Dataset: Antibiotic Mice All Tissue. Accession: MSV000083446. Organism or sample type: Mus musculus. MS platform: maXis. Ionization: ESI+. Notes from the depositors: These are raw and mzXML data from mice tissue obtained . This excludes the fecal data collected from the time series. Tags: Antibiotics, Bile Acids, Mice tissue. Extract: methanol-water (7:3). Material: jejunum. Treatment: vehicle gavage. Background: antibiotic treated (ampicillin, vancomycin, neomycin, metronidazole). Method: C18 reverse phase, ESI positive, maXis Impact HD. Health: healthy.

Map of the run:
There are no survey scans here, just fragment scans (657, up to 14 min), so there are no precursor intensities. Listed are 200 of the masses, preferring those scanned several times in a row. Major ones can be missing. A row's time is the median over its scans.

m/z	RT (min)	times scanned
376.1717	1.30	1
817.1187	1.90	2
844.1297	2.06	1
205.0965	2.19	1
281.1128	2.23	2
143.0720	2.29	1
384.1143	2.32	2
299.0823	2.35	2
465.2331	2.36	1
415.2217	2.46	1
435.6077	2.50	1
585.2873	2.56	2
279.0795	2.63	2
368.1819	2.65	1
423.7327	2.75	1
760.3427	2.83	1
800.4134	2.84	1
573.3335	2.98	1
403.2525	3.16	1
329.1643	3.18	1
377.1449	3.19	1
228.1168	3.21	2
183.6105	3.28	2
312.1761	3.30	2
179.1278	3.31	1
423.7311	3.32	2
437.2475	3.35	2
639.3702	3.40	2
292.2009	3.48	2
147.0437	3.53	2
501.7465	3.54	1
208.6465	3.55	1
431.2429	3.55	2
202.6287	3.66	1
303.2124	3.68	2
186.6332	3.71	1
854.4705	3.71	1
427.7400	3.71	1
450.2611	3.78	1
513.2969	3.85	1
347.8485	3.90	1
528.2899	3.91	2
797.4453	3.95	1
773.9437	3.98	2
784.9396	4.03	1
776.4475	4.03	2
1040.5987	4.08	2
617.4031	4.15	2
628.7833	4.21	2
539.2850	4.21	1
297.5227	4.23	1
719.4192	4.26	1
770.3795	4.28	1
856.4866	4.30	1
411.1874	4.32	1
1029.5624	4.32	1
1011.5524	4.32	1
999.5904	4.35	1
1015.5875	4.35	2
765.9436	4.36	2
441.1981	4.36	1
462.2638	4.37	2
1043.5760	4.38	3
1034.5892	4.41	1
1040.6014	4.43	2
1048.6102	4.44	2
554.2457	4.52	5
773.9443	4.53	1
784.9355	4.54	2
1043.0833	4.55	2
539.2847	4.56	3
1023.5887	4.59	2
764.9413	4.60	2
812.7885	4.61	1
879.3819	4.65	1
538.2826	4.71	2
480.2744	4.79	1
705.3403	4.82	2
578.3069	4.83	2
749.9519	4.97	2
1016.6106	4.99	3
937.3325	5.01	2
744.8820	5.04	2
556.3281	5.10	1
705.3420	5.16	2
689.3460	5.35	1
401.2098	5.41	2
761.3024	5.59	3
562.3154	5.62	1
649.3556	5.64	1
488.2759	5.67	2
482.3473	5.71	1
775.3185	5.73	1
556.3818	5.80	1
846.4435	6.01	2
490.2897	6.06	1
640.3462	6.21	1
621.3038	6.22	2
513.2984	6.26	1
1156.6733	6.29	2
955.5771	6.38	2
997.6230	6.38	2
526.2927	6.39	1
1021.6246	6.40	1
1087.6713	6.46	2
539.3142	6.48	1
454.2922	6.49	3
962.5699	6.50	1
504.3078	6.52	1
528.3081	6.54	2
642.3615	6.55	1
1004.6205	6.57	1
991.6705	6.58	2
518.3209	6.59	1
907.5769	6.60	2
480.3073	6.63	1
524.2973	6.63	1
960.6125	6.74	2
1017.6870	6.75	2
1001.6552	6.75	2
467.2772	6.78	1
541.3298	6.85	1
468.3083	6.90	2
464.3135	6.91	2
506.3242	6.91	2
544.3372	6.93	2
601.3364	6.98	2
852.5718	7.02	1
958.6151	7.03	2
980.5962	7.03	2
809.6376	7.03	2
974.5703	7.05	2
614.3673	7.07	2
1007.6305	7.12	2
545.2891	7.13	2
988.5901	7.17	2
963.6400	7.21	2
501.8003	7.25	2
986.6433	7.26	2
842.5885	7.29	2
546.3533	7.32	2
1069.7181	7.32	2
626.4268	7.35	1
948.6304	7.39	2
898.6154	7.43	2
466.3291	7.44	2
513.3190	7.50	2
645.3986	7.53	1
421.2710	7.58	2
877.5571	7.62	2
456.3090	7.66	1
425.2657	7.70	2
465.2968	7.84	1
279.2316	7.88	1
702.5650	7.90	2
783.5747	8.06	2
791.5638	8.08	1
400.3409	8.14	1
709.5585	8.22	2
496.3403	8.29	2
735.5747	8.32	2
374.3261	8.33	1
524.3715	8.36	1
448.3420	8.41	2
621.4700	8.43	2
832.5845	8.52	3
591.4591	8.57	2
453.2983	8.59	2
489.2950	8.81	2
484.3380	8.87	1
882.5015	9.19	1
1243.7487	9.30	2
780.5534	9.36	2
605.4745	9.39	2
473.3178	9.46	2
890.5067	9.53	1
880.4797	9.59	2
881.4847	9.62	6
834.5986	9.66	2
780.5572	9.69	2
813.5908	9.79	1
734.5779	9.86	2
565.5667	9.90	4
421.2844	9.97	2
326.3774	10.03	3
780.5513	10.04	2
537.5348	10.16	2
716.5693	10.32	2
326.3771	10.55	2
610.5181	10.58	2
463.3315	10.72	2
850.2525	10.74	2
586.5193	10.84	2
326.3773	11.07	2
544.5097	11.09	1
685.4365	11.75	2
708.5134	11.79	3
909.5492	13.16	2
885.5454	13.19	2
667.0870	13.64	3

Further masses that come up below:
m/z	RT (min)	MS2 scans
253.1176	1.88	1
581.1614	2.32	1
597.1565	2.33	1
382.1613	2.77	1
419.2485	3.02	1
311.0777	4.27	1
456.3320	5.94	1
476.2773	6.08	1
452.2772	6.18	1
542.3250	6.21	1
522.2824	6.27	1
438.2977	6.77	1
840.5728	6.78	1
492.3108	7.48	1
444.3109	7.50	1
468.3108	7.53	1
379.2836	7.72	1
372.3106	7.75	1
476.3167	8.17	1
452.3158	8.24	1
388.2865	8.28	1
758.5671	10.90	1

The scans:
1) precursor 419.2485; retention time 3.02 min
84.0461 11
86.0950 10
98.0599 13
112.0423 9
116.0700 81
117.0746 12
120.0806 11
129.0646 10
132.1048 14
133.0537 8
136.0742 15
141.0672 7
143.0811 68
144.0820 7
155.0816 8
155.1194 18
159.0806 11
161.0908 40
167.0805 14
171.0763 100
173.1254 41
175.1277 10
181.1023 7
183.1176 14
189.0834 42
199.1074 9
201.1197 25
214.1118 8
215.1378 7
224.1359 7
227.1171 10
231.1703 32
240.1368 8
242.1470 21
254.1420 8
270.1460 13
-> [M+H]+ of C18H34N4O7; a weak lead is CC(C)CC(NC(=O)C(NC(=O)C(NC(=O)C(N)CO)C(C)O)C(C)C)C(=O)O or something close to it.
Chance of each structure for C18H34N4O7 [M+H]+: 0.22 CC(C)CC(NC(=O)C(NC(=O)C(NC(=O)C(N)CO)C(C)O)C(C)C)C(=O)O; 0.04 CCC(C)C(NC(=O)C(NC(=O)C(NC(=O)C(N)CO)C(C)O)C(C)C)C(=O)O (in silico); 0.74 other
Peak assignments: 98.0599 C5H8NO+; 116.0700 C5H10NO2+; 120.0806 C8H10N+; 129.0646 C5H9N2O2+; 136.0742 C6H8N4+•; 143.0811 C6H11N2O2+; 155.0816 C7H11N2O2+; 159.0806 C11H11O+; 161.0908 C6H13N2O3+; 167.0805 C8H11N2O2+; 171.0763 C7H11N2O3+; 183.1176 C14H15+; 199.1074 C9H15N2O3+; 215.1378 C10H19N2O3+; 227.1171 C14H15N2O+; 231.1703 C11H23N2O3+; 240.1368 C16H18NO+

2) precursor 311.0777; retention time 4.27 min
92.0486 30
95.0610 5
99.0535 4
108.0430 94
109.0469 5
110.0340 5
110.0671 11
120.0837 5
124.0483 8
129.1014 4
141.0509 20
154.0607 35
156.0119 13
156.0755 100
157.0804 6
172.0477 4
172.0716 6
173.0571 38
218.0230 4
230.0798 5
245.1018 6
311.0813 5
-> Likely Sulfadimethoxine, COc1cc(NS(=O)(=O)c2ccc(N)cc2)nc(OC)n1 (C12H14N4O4S, [M+H]+). Class: Benzene and substituted derivatives.
Chance of each structure for C12H14N4O4S [M+H]+: 0.72 Sulfadimethoxine, COc1cc(NS(=O)(=O)c2ccc(N)cc2)nc(OC)n1; 0.09 sulphamoprine, COc1cc(OC)nc(NS(=O)(=O)c2ccc(N)cc2)n1; 0.05 Sulfadoxine, COc1ncnc(NS(=O)(=O)c2ccc(N)cc2)c1OC; 0.14 other
Peak assignments: 92.0486 C6H6N+ (*c1ccc(N)cc1); 95.0610 C5H7N2+; 108.0430 C4H4N4+•; 110.0340 C4H4N3O+; 154.0607 C6H8N3O2+ (*Nc1cc(OC)nc(OC)n1); 156.0119 C6H6NO2S+ (*S(=O)(=O)c1ccc(N)cc1); 156.0755 C6H10N3O2+ (*Nc1cc(OC)nc(OC)n1); 172.0716 C6H10N3O3+; 173.0571 C9H7N3O+•; 218.0230 C6H8N3O4S+ (*S(=O)(=O)Nc1cc(OC)nc(OC)n1); 245.1018 C12H13N4O2+; 311.0813 precursor

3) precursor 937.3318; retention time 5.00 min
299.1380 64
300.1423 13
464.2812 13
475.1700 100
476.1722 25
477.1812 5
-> [M+H]+ of C45H52N4O18; a weak lead is Bilirubin diglucuronide, C=CC1=C(C)C(=Cc2[nH]c(Cc3[nH]c(C=C4NC(=O)C(C)=C4C=C)c(C)c3CCC(=O)OC3OC(C(=O)O)C(O)C(O)C3O)c(CCC(=O)OC3OC(C(=O)O)C(O)C(O)C3O)c2C)NC1=O or something close to it. Class: Tetrapyrroles and derivatives.
Chance of each structure for C45H52N4O18 [M+H]+: 0.30 Bilirubin diglucuronide, C=CC1=C(C)C(=Cc2[nH]c(Cc3[nH]c(C=C4NC(=O)C(C)=C4C=C)c(C)c3CCC(=O)OC3OC(C(=O)O)C(O)C(O)C3O)c(CCC(=O)OC3OC(C(=O)O)C(O)C(O)C3O)c2C)NC1=O; 0.04 C=CC1=C(C)C(OC(=O)C2OC(O)C(O)C(O)C2O)=NC1=Cc1[nH]c(Cc2[nH]c(C=C3N=C(OC(=O)C4OC(O)C(O)C(O)C4O)C(C=C)=C3C)c(C)c2CCC(=O)O)c(CCC(=O)O)c1C; 0.66 other
Peak assignments: 299.1380 C17H19N2O3+

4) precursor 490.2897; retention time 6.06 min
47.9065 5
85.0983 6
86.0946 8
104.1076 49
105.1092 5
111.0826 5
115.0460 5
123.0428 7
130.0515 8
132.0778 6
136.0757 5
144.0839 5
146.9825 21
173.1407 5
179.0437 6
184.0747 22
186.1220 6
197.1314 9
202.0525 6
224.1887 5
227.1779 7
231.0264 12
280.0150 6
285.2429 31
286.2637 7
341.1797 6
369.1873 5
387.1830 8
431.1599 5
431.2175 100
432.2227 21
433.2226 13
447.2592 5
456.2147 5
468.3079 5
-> Tentatively the lipid LPC 14:0 (C22H46NO7P, [M+Na]+).
Peak assignments: 104.1076 C5H14NO+; 123.0428 C7H7O2+; 136.0757 C8H10NO+; 146.9825 C2H5NaO4P+; 179.0437 C4H13NaO4P+; 184.0747 C12H10NO+; 197.1314 C15H17+; 285.2429 C17H33O3+; 431.2175 C19H37NaO7P+

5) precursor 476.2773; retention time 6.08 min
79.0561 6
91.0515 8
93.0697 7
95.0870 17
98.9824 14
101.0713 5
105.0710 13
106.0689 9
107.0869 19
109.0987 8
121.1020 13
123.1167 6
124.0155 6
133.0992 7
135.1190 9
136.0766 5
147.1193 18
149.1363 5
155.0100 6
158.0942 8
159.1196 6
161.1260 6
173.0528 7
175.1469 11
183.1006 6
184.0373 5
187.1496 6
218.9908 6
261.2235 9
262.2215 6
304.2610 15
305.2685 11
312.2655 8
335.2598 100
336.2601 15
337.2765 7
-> Fragments are those of a lysophosphatidylethanolamine. Mass fits LPE 18:3, C23H42NO7P, as [M+H]+.
Peak assignments: 93.0697 C7H9+; 123.1167 C9H15+; 124.0155 C2H7NO3P+; 155.0100 C3H8O5P+; 175.1469 C13H19+; 183.1006 C10H15O3+; 184.0373 C4H11NO5P+; 304.2610 C20H34NO+; 305.2685 C17H37O4+

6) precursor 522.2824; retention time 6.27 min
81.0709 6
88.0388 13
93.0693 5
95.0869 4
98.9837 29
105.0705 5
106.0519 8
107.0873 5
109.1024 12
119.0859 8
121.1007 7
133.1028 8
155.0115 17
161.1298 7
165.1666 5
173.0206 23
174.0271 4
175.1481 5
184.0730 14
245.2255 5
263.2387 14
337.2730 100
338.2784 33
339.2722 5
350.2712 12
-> Likely the lipid LPS 18:2 (C24H44NO9P, [M+H]+).
Peak assignments: 88.0388 C3H6NO2+; 93.0693 C7H9+; 98.9837 H4O4P+; 105.0705 C8H9+; 119.0859 C9H11+; 121.1007 C9H13+; 173.0206 C3H10O6P+; 175.1481 C13H19+; 184.0730 C5H15NO4P+; 245.2255 C18H29+; 337.2730 C21H37O3+

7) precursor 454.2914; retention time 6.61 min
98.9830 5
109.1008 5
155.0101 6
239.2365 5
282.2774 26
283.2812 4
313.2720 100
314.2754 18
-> lysophosphatidylethanolamine; LPE 16:0; C21H44NO7P; [M+H]+.
Peak assignments: 98.9830 H4O4P+; 109.1008 C8H13+; 155.0101 C3H8O5P+; 239.2365 C16H31O+; 282.2774 C18H36NO+; 313.2720 C19H37O3+

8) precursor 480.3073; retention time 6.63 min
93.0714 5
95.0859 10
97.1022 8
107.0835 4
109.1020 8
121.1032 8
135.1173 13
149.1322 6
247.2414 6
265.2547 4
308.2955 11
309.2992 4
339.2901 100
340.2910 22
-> Level 3: LPE 18:1 | C23H46NO7P | [M+H]+. Double-bond position and branching are not determined.
Peak assignments: 95.0859 C7H11+; 135.1173 C10H15+; 149.1322 C11H17+; 247.2414 C18H31+; 308.2955 C20H38NO+; 339.2901 C21H39O3+

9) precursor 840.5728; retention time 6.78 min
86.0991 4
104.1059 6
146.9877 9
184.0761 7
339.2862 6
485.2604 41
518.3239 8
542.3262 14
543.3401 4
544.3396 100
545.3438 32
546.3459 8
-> Tentatively the lipid PS 40:4 (C46H82NO10P, [M+H]+). This spectrum alone may not be enough to confirm it.
Peak assignments: 104.1059 C5H14NO+; 184.0761 C12H10NO+; 518.3239 C26H49NO7P+; 542.3262 C28H49NO7P+; 543.3401 C29H52O7P+; 544.3396 C28H51NO7P+

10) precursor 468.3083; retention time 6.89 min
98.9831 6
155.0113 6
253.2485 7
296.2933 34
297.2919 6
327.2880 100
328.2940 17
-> Lipid: LPE 17:0 (C22H46NO7P, [M+H]+).
Peak assignments: 98.9831 H4O4P+; 296.2933 C19H38NO+; 327.2880 C20H39O3+

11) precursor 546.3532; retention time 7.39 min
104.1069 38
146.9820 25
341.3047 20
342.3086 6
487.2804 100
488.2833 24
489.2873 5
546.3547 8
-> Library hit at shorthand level: LPC 18:0 | C26H54NO7P | [M+Na]+.
Peak assignments: 104.1069 C5H14NO+; 146.9820 C2H5NaO4P+; 341.3047 C21H41O3+; 487.2804 C23H45NaO7P+; 546.3547 precursor

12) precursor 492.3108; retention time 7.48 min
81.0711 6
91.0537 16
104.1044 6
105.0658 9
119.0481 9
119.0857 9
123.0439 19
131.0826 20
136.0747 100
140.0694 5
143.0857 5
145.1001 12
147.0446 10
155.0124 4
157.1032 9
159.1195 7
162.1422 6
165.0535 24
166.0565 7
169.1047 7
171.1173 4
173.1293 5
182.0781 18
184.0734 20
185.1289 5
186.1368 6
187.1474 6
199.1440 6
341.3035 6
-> Tentative: FA 22:6 amide of tyrosine (C31H41NO4, [M+H]+).
Peak assignments: 91.0537 C7H7+; 119.0481 C8H7O+; 119.0857 C9H11+; 123.0439 C7H7O2+; 136.0747 C8H10NO+; 143.0857 C11H11+; 145.1001 C11H13+; 147.0446 C9H7O2+; 165.0535 C9H9O3+; 171.1173 C13H15+; 187.1474 C14H19+

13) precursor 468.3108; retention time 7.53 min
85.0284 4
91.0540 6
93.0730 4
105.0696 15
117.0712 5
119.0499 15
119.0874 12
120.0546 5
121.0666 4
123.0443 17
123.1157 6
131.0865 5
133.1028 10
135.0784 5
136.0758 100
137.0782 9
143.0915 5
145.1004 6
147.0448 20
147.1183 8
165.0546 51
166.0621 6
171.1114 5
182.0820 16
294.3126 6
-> [M+H]+ of FA 20:4 amide of tyrosine, C29H41NO4; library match, given at the level the spectrum supports. Class: N-acyl amide.
Peak assignments: 91.0540 C7H7+; 105.0696 C8H9+; 119.0499 C8H7O+; 123.0443 C7H7O2+; 136.0758 C8H10NO+; 145.1004 C11H13+; 165.0546 C9H9O3+

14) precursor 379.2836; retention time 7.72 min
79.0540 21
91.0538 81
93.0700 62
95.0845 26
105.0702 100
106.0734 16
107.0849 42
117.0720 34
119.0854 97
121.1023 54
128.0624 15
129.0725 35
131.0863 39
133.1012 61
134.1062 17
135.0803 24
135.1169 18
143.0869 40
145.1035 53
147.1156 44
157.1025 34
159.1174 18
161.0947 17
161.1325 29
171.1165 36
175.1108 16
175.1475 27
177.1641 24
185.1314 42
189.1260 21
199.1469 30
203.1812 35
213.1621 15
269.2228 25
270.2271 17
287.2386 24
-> Tentatively the lipid MG 20:4 (C23H38O4, [M+H]+).
Peak assignments: 79.0540 C6H7+; 91.0538 C7H7+; 93.0700 C7H9+; 95.0845 C7H11+; 105.0702 C8H9+; 107.0849 C8H11+; 119.0854 C9H11+; 128.0624 C10H8+•; 133.1012 C10H13+; 135.0803 C9H11O+; 135.1169 C10H15+; 147.1156 C11H15+; 159.1174 C12H15+; 161.0947 C11H13O+; 161.1325 C12H17+; 171.1165 C13H15+; 175.1108 C12H15O+; 175.1475 C13H19+; 177.1641 C13H21+; 185.1314 C14H17+; 189.1260 C13H17O+; 199.1469 C15H19+

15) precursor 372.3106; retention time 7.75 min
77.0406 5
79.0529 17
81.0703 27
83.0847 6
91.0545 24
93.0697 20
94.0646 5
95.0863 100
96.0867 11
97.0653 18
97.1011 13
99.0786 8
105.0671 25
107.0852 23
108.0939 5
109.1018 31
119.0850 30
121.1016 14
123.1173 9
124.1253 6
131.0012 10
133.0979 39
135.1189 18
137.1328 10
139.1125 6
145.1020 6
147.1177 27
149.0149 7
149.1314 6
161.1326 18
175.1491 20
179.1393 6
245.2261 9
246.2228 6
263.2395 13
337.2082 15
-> Likely the lipid MG 18:2 (C21H38O4, [M+NH4]+).
Peak assignments: 81.0703 C6H9+; 83.0847 C6H11+; 91.0545 C7H7+; 93.0697 C7H9+; 95.0863 C7H11+; 97.0653 C6H9O+; 97.1011 C7H13+; 107.0852 C8H11+; 109.1018 C8H13+; 119.0850 C9H11+; 121.1016 C9H13+; 123.1173 C9H15+; 137.1328 C10H17+; 149.1314 C11H17+; 161.1326 C12H17+; 245.2261 C18H29+

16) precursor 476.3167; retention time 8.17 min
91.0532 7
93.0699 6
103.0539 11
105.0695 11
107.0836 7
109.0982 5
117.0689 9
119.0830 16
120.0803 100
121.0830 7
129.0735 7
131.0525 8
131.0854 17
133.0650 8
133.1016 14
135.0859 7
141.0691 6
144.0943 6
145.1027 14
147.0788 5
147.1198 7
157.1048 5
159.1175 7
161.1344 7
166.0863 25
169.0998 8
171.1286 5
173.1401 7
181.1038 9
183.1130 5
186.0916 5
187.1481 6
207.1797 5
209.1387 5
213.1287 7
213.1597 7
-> Tentative: FA 22:6 amide of phenylalanine (C31H41NO3, [M+H]+).
Peak assignments: 91.0532 C7H7+; 93.0699 C7H9+; 103.0539 C8H7+; 105.0695 C8H9+; 117.0689 C9H9+; 120.0803 C8H10N+; 131.0854 C10H11+; 133.1016 C10H13+; 141.0691 C11H9+; 166.0863 C9H12NO2+; 169.0998 C13H13+

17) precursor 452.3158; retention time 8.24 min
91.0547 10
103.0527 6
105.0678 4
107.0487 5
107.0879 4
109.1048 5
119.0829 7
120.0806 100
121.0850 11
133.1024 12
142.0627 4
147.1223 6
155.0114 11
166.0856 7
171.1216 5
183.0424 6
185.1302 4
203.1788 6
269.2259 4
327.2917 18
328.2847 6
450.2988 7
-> Tentatively the lipid FA 20:4 amide of phenylalanine (C29H41NO3, [M+H]+).
Peak assignments: 91.0547 C7H7+; 107.0487 C7H7O+; 120.0806 C8H10N+; 166.0856 C9H12NO2+; 183.0424 C12H7O2+; 203.1788 C15H23+; 269.2259 C20H29+; 327.2917 C23H37N+•

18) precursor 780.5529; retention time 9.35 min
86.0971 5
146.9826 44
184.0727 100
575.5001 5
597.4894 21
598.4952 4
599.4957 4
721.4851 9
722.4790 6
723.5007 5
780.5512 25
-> Likely the lipid PC 36:5 (C44H78NO8P, [M+H]+).
Peak assignments: 86.0971 C5H12N+; 184.0727 C5H15NO4P+; 575.5001 C37H67O4+; 780.5512 precursor

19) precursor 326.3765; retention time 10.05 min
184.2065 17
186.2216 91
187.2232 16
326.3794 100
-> Didecyl-dimethylammonium, CCCCCCCCCC[N+](C)(C)CCCCCCCCCC or a close isomer (C22H48N, [M]+). Class: Organonitrogen compounds.
Peak assignments: 184.2065 C12H26N+; 186.2216 C12H28N+; 326.3794 precursor

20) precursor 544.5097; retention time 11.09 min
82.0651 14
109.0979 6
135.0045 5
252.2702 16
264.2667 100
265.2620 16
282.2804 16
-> Fragments are those of a ceramide. Mass fits Cer 18:1;O2/18:2, C36H67NO3, as [M+H-H2O]+.
Peak assignments: 82.0651 C5H8N+; 264.2667 C18H34N+

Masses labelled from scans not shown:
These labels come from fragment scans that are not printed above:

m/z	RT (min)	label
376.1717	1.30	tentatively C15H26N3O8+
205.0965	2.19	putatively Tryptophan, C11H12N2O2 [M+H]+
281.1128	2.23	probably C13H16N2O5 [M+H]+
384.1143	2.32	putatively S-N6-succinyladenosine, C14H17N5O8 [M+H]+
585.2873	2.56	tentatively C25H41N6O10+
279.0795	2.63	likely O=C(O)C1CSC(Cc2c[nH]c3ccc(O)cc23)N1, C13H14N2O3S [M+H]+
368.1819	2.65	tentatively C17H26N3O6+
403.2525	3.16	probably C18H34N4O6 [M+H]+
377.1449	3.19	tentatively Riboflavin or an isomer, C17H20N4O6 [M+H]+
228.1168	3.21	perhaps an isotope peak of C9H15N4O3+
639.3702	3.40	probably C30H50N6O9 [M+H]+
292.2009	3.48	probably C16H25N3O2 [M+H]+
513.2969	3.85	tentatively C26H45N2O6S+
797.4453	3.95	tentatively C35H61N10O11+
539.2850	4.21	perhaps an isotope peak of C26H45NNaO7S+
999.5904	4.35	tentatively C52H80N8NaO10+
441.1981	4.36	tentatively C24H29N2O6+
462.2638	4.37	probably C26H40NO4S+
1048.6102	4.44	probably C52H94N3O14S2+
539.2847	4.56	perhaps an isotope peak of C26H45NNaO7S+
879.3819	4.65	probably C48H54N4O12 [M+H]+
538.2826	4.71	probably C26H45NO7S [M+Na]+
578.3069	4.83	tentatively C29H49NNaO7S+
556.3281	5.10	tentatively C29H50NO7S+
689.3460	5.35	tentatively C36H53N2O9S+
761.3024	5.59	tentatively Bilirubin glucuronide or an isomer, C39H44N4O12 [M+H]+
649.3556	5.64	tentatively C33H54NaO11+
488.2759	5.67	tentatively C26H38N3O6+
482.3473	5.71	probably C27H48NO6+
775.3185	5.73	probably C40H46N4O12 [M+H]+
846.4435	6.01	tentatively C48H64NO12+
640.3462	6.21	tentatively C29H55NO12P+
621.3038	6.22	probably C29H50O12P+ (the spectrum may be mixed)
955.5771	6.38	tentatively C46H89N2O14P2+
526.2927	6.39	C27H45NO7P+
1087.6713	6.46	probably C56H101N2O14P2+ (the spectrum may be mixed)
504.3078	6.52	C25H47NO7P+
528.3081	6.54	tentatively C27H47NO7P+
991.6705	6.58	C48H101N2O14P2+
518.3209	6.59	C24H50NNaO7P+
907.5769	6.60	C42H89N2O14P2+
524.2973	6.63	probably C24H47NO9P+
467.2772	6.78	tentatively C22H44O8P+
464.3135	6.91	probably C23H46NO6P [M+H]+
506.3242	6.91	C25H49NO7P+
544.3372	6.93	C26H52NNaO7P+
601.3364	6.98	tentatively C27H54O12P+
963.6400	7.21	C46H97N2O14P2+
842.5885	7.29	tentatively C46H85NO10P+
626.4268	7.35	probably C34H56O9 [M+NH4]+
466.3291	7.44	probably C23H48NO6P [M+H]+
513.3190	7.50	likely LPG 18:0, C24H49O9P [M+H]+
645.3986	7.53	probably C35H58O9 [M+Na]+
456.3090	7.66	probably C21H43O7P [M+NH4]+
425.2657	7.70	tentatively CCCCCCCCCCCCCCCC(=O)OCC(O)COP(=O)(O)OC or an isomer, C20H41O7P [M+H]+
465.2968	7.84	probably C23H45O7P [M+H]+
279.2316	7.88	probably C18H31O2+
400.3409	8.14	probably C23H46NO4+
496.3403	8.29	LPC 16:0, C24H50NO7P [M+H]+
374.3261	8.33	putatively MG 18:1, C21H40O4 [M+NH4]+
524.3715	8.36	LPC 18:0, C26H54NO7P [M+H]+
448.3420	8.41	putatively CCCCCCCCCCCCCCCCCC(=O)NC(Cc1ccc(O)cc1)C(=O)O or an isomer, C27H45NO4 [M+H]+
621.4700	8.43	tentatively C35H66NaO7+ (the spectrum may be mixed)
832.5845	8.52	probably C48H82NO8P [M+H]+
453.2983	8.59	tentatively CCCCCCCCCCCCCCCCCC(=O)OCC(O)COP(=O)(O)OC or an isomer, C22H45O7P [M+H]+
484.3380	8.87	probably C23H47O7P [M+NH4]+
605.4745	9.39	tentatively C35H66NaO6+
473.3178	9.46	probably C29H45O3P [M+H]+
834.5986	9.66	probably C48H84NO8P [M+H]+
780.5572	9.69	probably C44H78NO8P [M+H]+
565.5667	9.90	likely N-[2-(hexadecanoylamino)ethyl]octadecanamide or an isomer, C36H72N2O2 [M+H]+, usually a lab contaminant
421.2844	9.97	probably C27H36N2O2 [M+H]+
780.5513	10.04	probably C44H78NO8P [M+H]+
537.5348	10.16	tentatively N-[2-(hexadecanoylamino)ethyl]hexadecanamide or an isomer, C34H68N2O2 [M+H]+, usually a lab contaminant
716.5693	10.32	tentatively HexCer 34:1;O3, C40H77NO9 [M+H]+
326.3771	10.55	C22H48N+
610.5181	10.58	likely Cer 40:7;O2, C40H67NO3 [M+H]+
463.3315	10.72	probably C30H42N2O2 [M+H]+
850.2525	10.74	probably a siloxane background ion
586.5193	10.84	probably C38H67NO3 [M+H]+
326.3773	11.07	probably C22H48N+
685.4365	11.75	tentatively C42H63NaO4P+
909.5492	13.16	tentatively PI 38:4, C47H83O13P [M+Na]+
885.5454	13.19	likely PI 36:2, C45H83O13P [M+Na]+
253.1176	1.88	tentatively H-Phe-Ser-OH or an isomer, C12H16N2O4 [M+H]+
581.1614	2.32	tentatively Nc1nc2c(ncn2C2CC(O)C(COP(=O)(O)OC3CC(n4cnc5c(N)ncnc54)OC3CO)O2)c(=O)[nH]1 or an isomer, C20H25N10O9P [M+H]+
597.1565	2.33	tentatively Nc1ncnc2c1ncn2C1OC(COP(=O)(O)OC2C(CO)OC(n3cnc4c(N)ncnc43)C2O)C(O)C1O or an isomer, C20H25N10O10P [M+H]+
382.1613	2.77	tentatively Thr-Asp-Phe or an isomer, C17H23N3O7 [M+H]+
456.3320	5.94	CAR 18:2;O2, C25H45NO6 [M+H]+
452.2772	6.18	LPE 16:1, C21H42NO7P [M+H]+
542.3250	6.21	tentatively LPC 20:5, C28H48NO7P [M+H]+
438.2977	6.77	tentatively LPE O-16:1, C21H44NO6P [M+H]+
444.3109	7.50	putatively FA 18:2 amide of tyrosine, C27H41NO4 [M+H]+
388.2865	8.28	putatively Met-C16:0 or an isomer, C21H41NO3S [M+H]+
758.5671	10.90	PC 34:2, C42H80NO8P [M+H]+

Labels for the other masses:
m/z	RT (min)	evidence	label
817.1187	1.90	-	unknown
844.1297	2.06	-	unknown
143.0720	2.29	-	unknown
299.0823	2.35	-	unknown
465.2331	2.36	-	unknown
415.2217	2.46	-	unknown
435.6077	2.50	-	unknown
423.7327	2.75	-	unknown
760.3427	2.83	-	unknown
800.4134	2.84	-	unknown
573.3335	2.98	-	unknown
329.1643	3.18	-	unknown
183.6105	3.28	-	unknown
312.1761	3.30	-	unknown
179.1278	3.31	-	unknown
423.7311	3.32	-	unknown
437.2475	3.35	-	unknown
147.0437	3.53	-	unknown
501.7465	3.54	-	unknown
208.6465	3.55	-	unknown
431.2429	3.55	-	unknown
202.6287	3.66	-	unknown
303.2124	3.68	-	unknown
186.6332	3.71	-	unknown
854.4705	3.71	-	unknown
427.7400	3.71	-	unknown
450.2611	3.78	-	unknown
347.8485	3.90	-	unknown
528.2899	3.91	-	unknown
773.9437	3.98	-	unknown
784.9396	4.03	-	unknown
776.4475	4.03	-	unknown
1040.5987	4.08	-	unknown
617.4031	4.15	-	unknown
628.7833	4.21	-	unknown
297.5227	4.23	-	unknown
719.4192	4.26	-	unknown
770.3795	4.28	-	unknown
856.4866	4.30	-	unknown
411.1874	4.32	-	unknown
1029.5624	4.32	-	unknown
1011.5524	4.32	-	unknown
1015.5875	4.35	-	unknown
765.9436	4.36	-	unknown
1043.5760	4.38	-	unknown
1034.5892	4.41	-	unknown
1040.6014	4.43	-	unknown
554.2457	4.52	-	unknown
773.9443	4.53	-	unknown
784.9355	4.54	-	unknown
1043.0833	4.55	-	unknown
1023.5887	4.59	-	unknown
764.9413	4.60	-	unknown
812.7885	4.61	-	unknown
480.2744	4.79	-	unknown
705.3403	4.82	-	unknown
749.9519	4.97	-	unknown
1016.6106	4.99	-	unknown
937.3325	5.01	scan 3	tentatively Bilirubin diglucuronide or an isomer, C45H52N4O18 [M+H]+
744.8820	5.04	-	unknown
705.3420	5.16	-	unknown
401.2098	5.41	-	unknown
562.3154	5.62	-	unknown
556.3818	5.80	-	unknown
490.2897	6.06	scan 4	tentatively LPC 14:0, C22H46NO7P [M+Na]+
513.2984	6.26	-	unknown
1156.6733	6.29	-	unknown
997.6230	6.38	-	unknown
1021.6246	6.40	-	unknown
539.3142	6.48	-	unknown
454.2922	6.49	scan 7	LPE 16:0, C21H44NO7P [M+H]+
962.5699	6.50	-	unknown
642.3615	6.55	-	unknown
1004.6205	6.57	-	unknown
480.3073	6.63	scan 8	LPE 18:1, C23H46NO7P [M+H]+
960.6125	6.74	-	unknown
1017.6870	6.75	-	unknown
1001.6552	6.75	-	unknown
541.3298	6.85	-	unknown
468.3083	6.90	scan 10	LPE 17:0, C22H46NO7P [M+H]+
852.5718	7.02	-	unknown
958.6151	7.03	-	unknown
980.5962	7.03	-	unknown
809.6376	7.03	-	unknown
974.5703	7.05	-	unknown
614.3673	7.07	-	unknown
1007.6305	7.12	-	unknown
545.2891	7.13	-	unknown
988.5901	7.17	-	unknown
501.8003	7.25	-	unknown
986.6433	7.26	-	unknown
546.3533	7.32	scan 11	putatively LPC 18:0, C26H54NO7P [M+Na]+
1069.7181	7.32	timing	probably [2M+Na]+ of the molecule that gives 546.3533 (putatively LPC 18:0)
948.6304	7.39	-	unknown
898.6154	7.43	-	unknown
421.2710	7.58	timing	probably [M+H-H2O]+ of the molecule that gives 456.3090 (C21H43O7P)
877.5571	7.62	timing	probably [2M+H]+ of the molecule that gives 456.3090 (C21H43O7P)
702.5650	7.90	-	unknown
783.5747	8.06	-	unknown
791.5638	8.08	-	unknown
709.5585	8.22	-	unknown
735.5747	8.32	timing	probably [2M+Na]+ of the molecule that gives 374.3261 (putatively MG 18:1)
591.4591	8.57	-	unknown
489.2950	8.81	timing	probably [M+Na]+ of the molecule that gives 484.3380 (C23H47O7P)
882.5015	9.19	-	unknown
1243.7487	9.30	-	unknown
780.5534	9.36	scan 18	likely PC 36:5, C44H78NO8P [M+H]+
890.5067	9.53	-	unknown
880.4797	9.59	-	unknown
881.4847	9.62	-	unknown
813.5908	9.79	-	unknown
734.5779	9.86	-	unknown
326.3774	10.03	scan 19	Didecyl-dimethylammonium or an isomer, C22H48N [M]+, usually a lab contaminant
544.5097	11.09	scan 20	Cer 18:1;O2/18:2, C36H67NO3 [M+H-H2O]+
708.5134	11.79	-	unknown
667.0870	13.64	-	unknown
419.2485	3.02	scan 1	tentatively CC(C)CC(NC(=O)C(NC(=O)C(NC(=O)C(N)CO)C(C)O)C(C)C)C(=O)O or an isomer, C18H34N4O7 [M+H]+
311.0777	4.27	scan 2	likely Sulfadimethoxine, C12H14N4O4S [M+H]+, often an added standard
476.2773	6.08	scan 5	LPE 18:3, C23H42NO7P [M+H]+
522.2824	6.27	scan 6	likely LPS 18:2, C24H44NO9P [M+H]+
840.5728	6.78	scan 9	tentatively PS 40:4, C46H82NO10P [M+H]+
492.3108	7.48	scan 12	tentatively FA 22:6 amide of tyrosine or an isomer, C31H41NO4 [M+H]+
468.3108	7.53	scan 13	putatively FA 20:4 amide of tyrosine, C29H41NO4 [M+H]+
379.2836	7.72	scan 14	tentatively MG 20:4, C23H38O4 [M+H]+
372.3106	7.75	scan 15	likely MG 18:2, C21H38O4 [M+NH4]+
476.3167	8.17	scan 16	tentatively FA 22:6 amide of phenylalanine or an isomer, C31H41NO3 [M+H]+
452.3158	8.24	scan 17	tentatively FA 20:4 amide of phenylalanine, C29H41NO3 [M+H]+

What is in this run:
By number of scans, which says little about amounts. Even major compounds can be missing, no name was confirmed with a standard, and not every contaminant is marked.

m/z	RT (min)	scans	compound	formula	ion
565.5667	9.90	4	likely N-[2-(hexadecanoylamino)ethyl]octadecanamide or an isomer, usually a lab contaminant	C36H72N2O2	[M+H]+
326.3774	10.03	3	Didecyl-dimethylammonium or an isomer, usually a lab contaminant	C22H48N	[M]+
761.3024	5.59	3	tentatively Bilirubin glucuronide or an isomer	C39H44N4O12	[M+H]+
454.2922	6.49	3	LPE 16:0	C21H44NO7P	[M+H]+
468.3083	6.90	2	LPE 17:0	C22H46NO7P	[M+H]+
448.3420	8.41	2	putatively CCCCCCCCCCCCCCCCCC(=O)NC(Cc1ccc(O)cc1)C(=O)O or an isomer	C27H45NO4	[M+H]+
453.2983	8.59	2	tentatively CCCCCCCCCCCCCCCCCC(=O)OCC(O)COP(=O)(O)OC or an isomer	C22H45O7P	[M+H]+
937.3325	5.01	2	tentatively Bilirubin diglucuronide or an isomer	C45H52N4O18	[M+H]+
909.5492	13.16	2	tentatively PI 38:4	C47H83O13P	[M+Na]+
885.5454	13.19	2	likely PI 36:2	C45H83O13P	[M+Na]+
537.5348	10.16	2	tentatively N-[2-(hexadecanoylamino)ethyl]hexadecanamide or an isomer, usually a lab contaminant	C34H68N2O2	[M+H]+
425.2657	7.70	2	tentatively CCCCCCCCCCCCCCCC(=O)OCC(O)COP(=O)(O)OC or an isomer	C20H41O7P	[M+H]+
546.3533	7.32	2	putatively LPC 18:0	C26H54NO7P	[M+Na]+
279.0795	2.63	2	likely O=C(O)C1CSC(Cc2c[nH]c3ccc(O)cc23)N1	C13H14N2O3S	[M+H]+
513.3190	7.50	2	likely LPG 18:0	C24H49O9P	[M+H]+
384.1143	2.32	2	putatively S-N6-succinyladenosine	C14H17N5O8	[M+H]+
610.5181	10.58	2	likely Cer 40:7;O2	C40H67NO3	[M+H]+
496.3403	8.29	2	LPC 16:0	C24H50NO7P	[M+H]+
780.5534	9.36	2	likely PC 36:5	C44H78NO8P	[M+H]+
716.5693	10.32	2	tentatively HexCer 34:1;O3	C40H77NO9	[M+H]+
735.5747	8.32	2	putatively MG 18:1	C21H40O4	probably [2M+Na]+
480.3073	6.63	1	LPE 18:1	C23H46NO7P	[M+H]+
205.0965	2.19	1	putatively Tryptophan	C11H12N2O2	[M+H]+
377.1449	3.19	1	tentatively Riboflavin or an isomer	C17H20N4O6	[M+H]+
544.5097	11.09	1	Cer 18:1;O2/18:2	C36H67NO3	[M+H-H2O]+
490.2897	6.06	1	tentatively LPC 14:0	C22H46NO7P	[M+Na]+
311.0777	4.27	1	likely Sulfadimethoxine, often an added standard	C12H14N4O4S	[M+H]+
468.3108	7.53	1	putatively FA 20:4 amide of tyrosine	C29H41NO4	[M+H]+
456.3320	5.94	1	CAR 18:2;O2	C25H45NO6	[M+H]+
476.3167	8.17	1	tentatively FA 22:6 amide of phenylalanine or an isomer	C31H41NO3	[M+H]+
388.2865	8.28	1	putatively Met-C16:0 or an isomer	C21H41NO3S	[M+H]+
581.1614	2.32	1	tentatively Nc1nc2c(ncn2C2CC(O)C(COP(=O)(O)OC3CC(n4cnc5c(N)ncnc54)OC3CO)O2)c(=O)[nH]1 or an isomer	C20H25N10O9P	[M+H]+
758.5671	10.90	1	PC 34:2	C42H80NO8P	[M+H]+
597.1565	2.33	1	tentatively Nc1ncnc2c1ncn2C1OC(COP(=O)(O)OC2C(CO)OC(n3cnc4c(N)ncnc43)C2O)C(O)C1O or an isomer	C20H25N10O10P	[M+H]+
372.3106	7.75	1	likely MG 18:2	C21H38O4	[M+NH4]+
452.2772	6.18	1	LPE 16:1	C21H42NO7P	[M+H]+
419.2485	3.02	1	tentatively CC(C)CC(NC(=O)C(NC(=O)C(NC(=O)C(N)CO)C(C)O)C(C)C)C(=O)O or an isomer	C18H34N4O7	[M+H]+
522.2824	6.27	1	likely LPS 18:2	C24H44NO9P	[M+H]+
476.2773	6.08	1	LPE 18:3	C23H42NO7P	[M+H]+
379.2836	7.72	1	tentatively MG 20:4	C23H38O4	[M+H]+
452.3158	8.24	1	tentatively FA 20:4 amide of phenylalanine	C29H41NO3	[M+H]+
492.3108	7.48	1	tentatively FA 22:6 amide of tyrosine or an isomer	C31H41NO4	[M+H]+
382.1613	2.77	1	tentatively Thr-Asp-Phe or an isomer	C17H23N3O7	[M+H]+
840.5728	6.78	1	tentatively PS 40:4	C46H82NO10P	[M+H]+
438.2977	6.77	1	tentatively LPE O-16:1	C21H44NO6P	[M+H]+
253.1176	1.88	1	tentatively H-Phe-Ser-OH or an isomer	C12H16N2O4	[M+H]+
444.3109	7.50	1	putatively FA 18:2 amide of tyrosine	C27H41NO4	[M+H]+
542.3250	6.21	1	tentatively LPC 20:5	C28H48NO7P	[M+H]+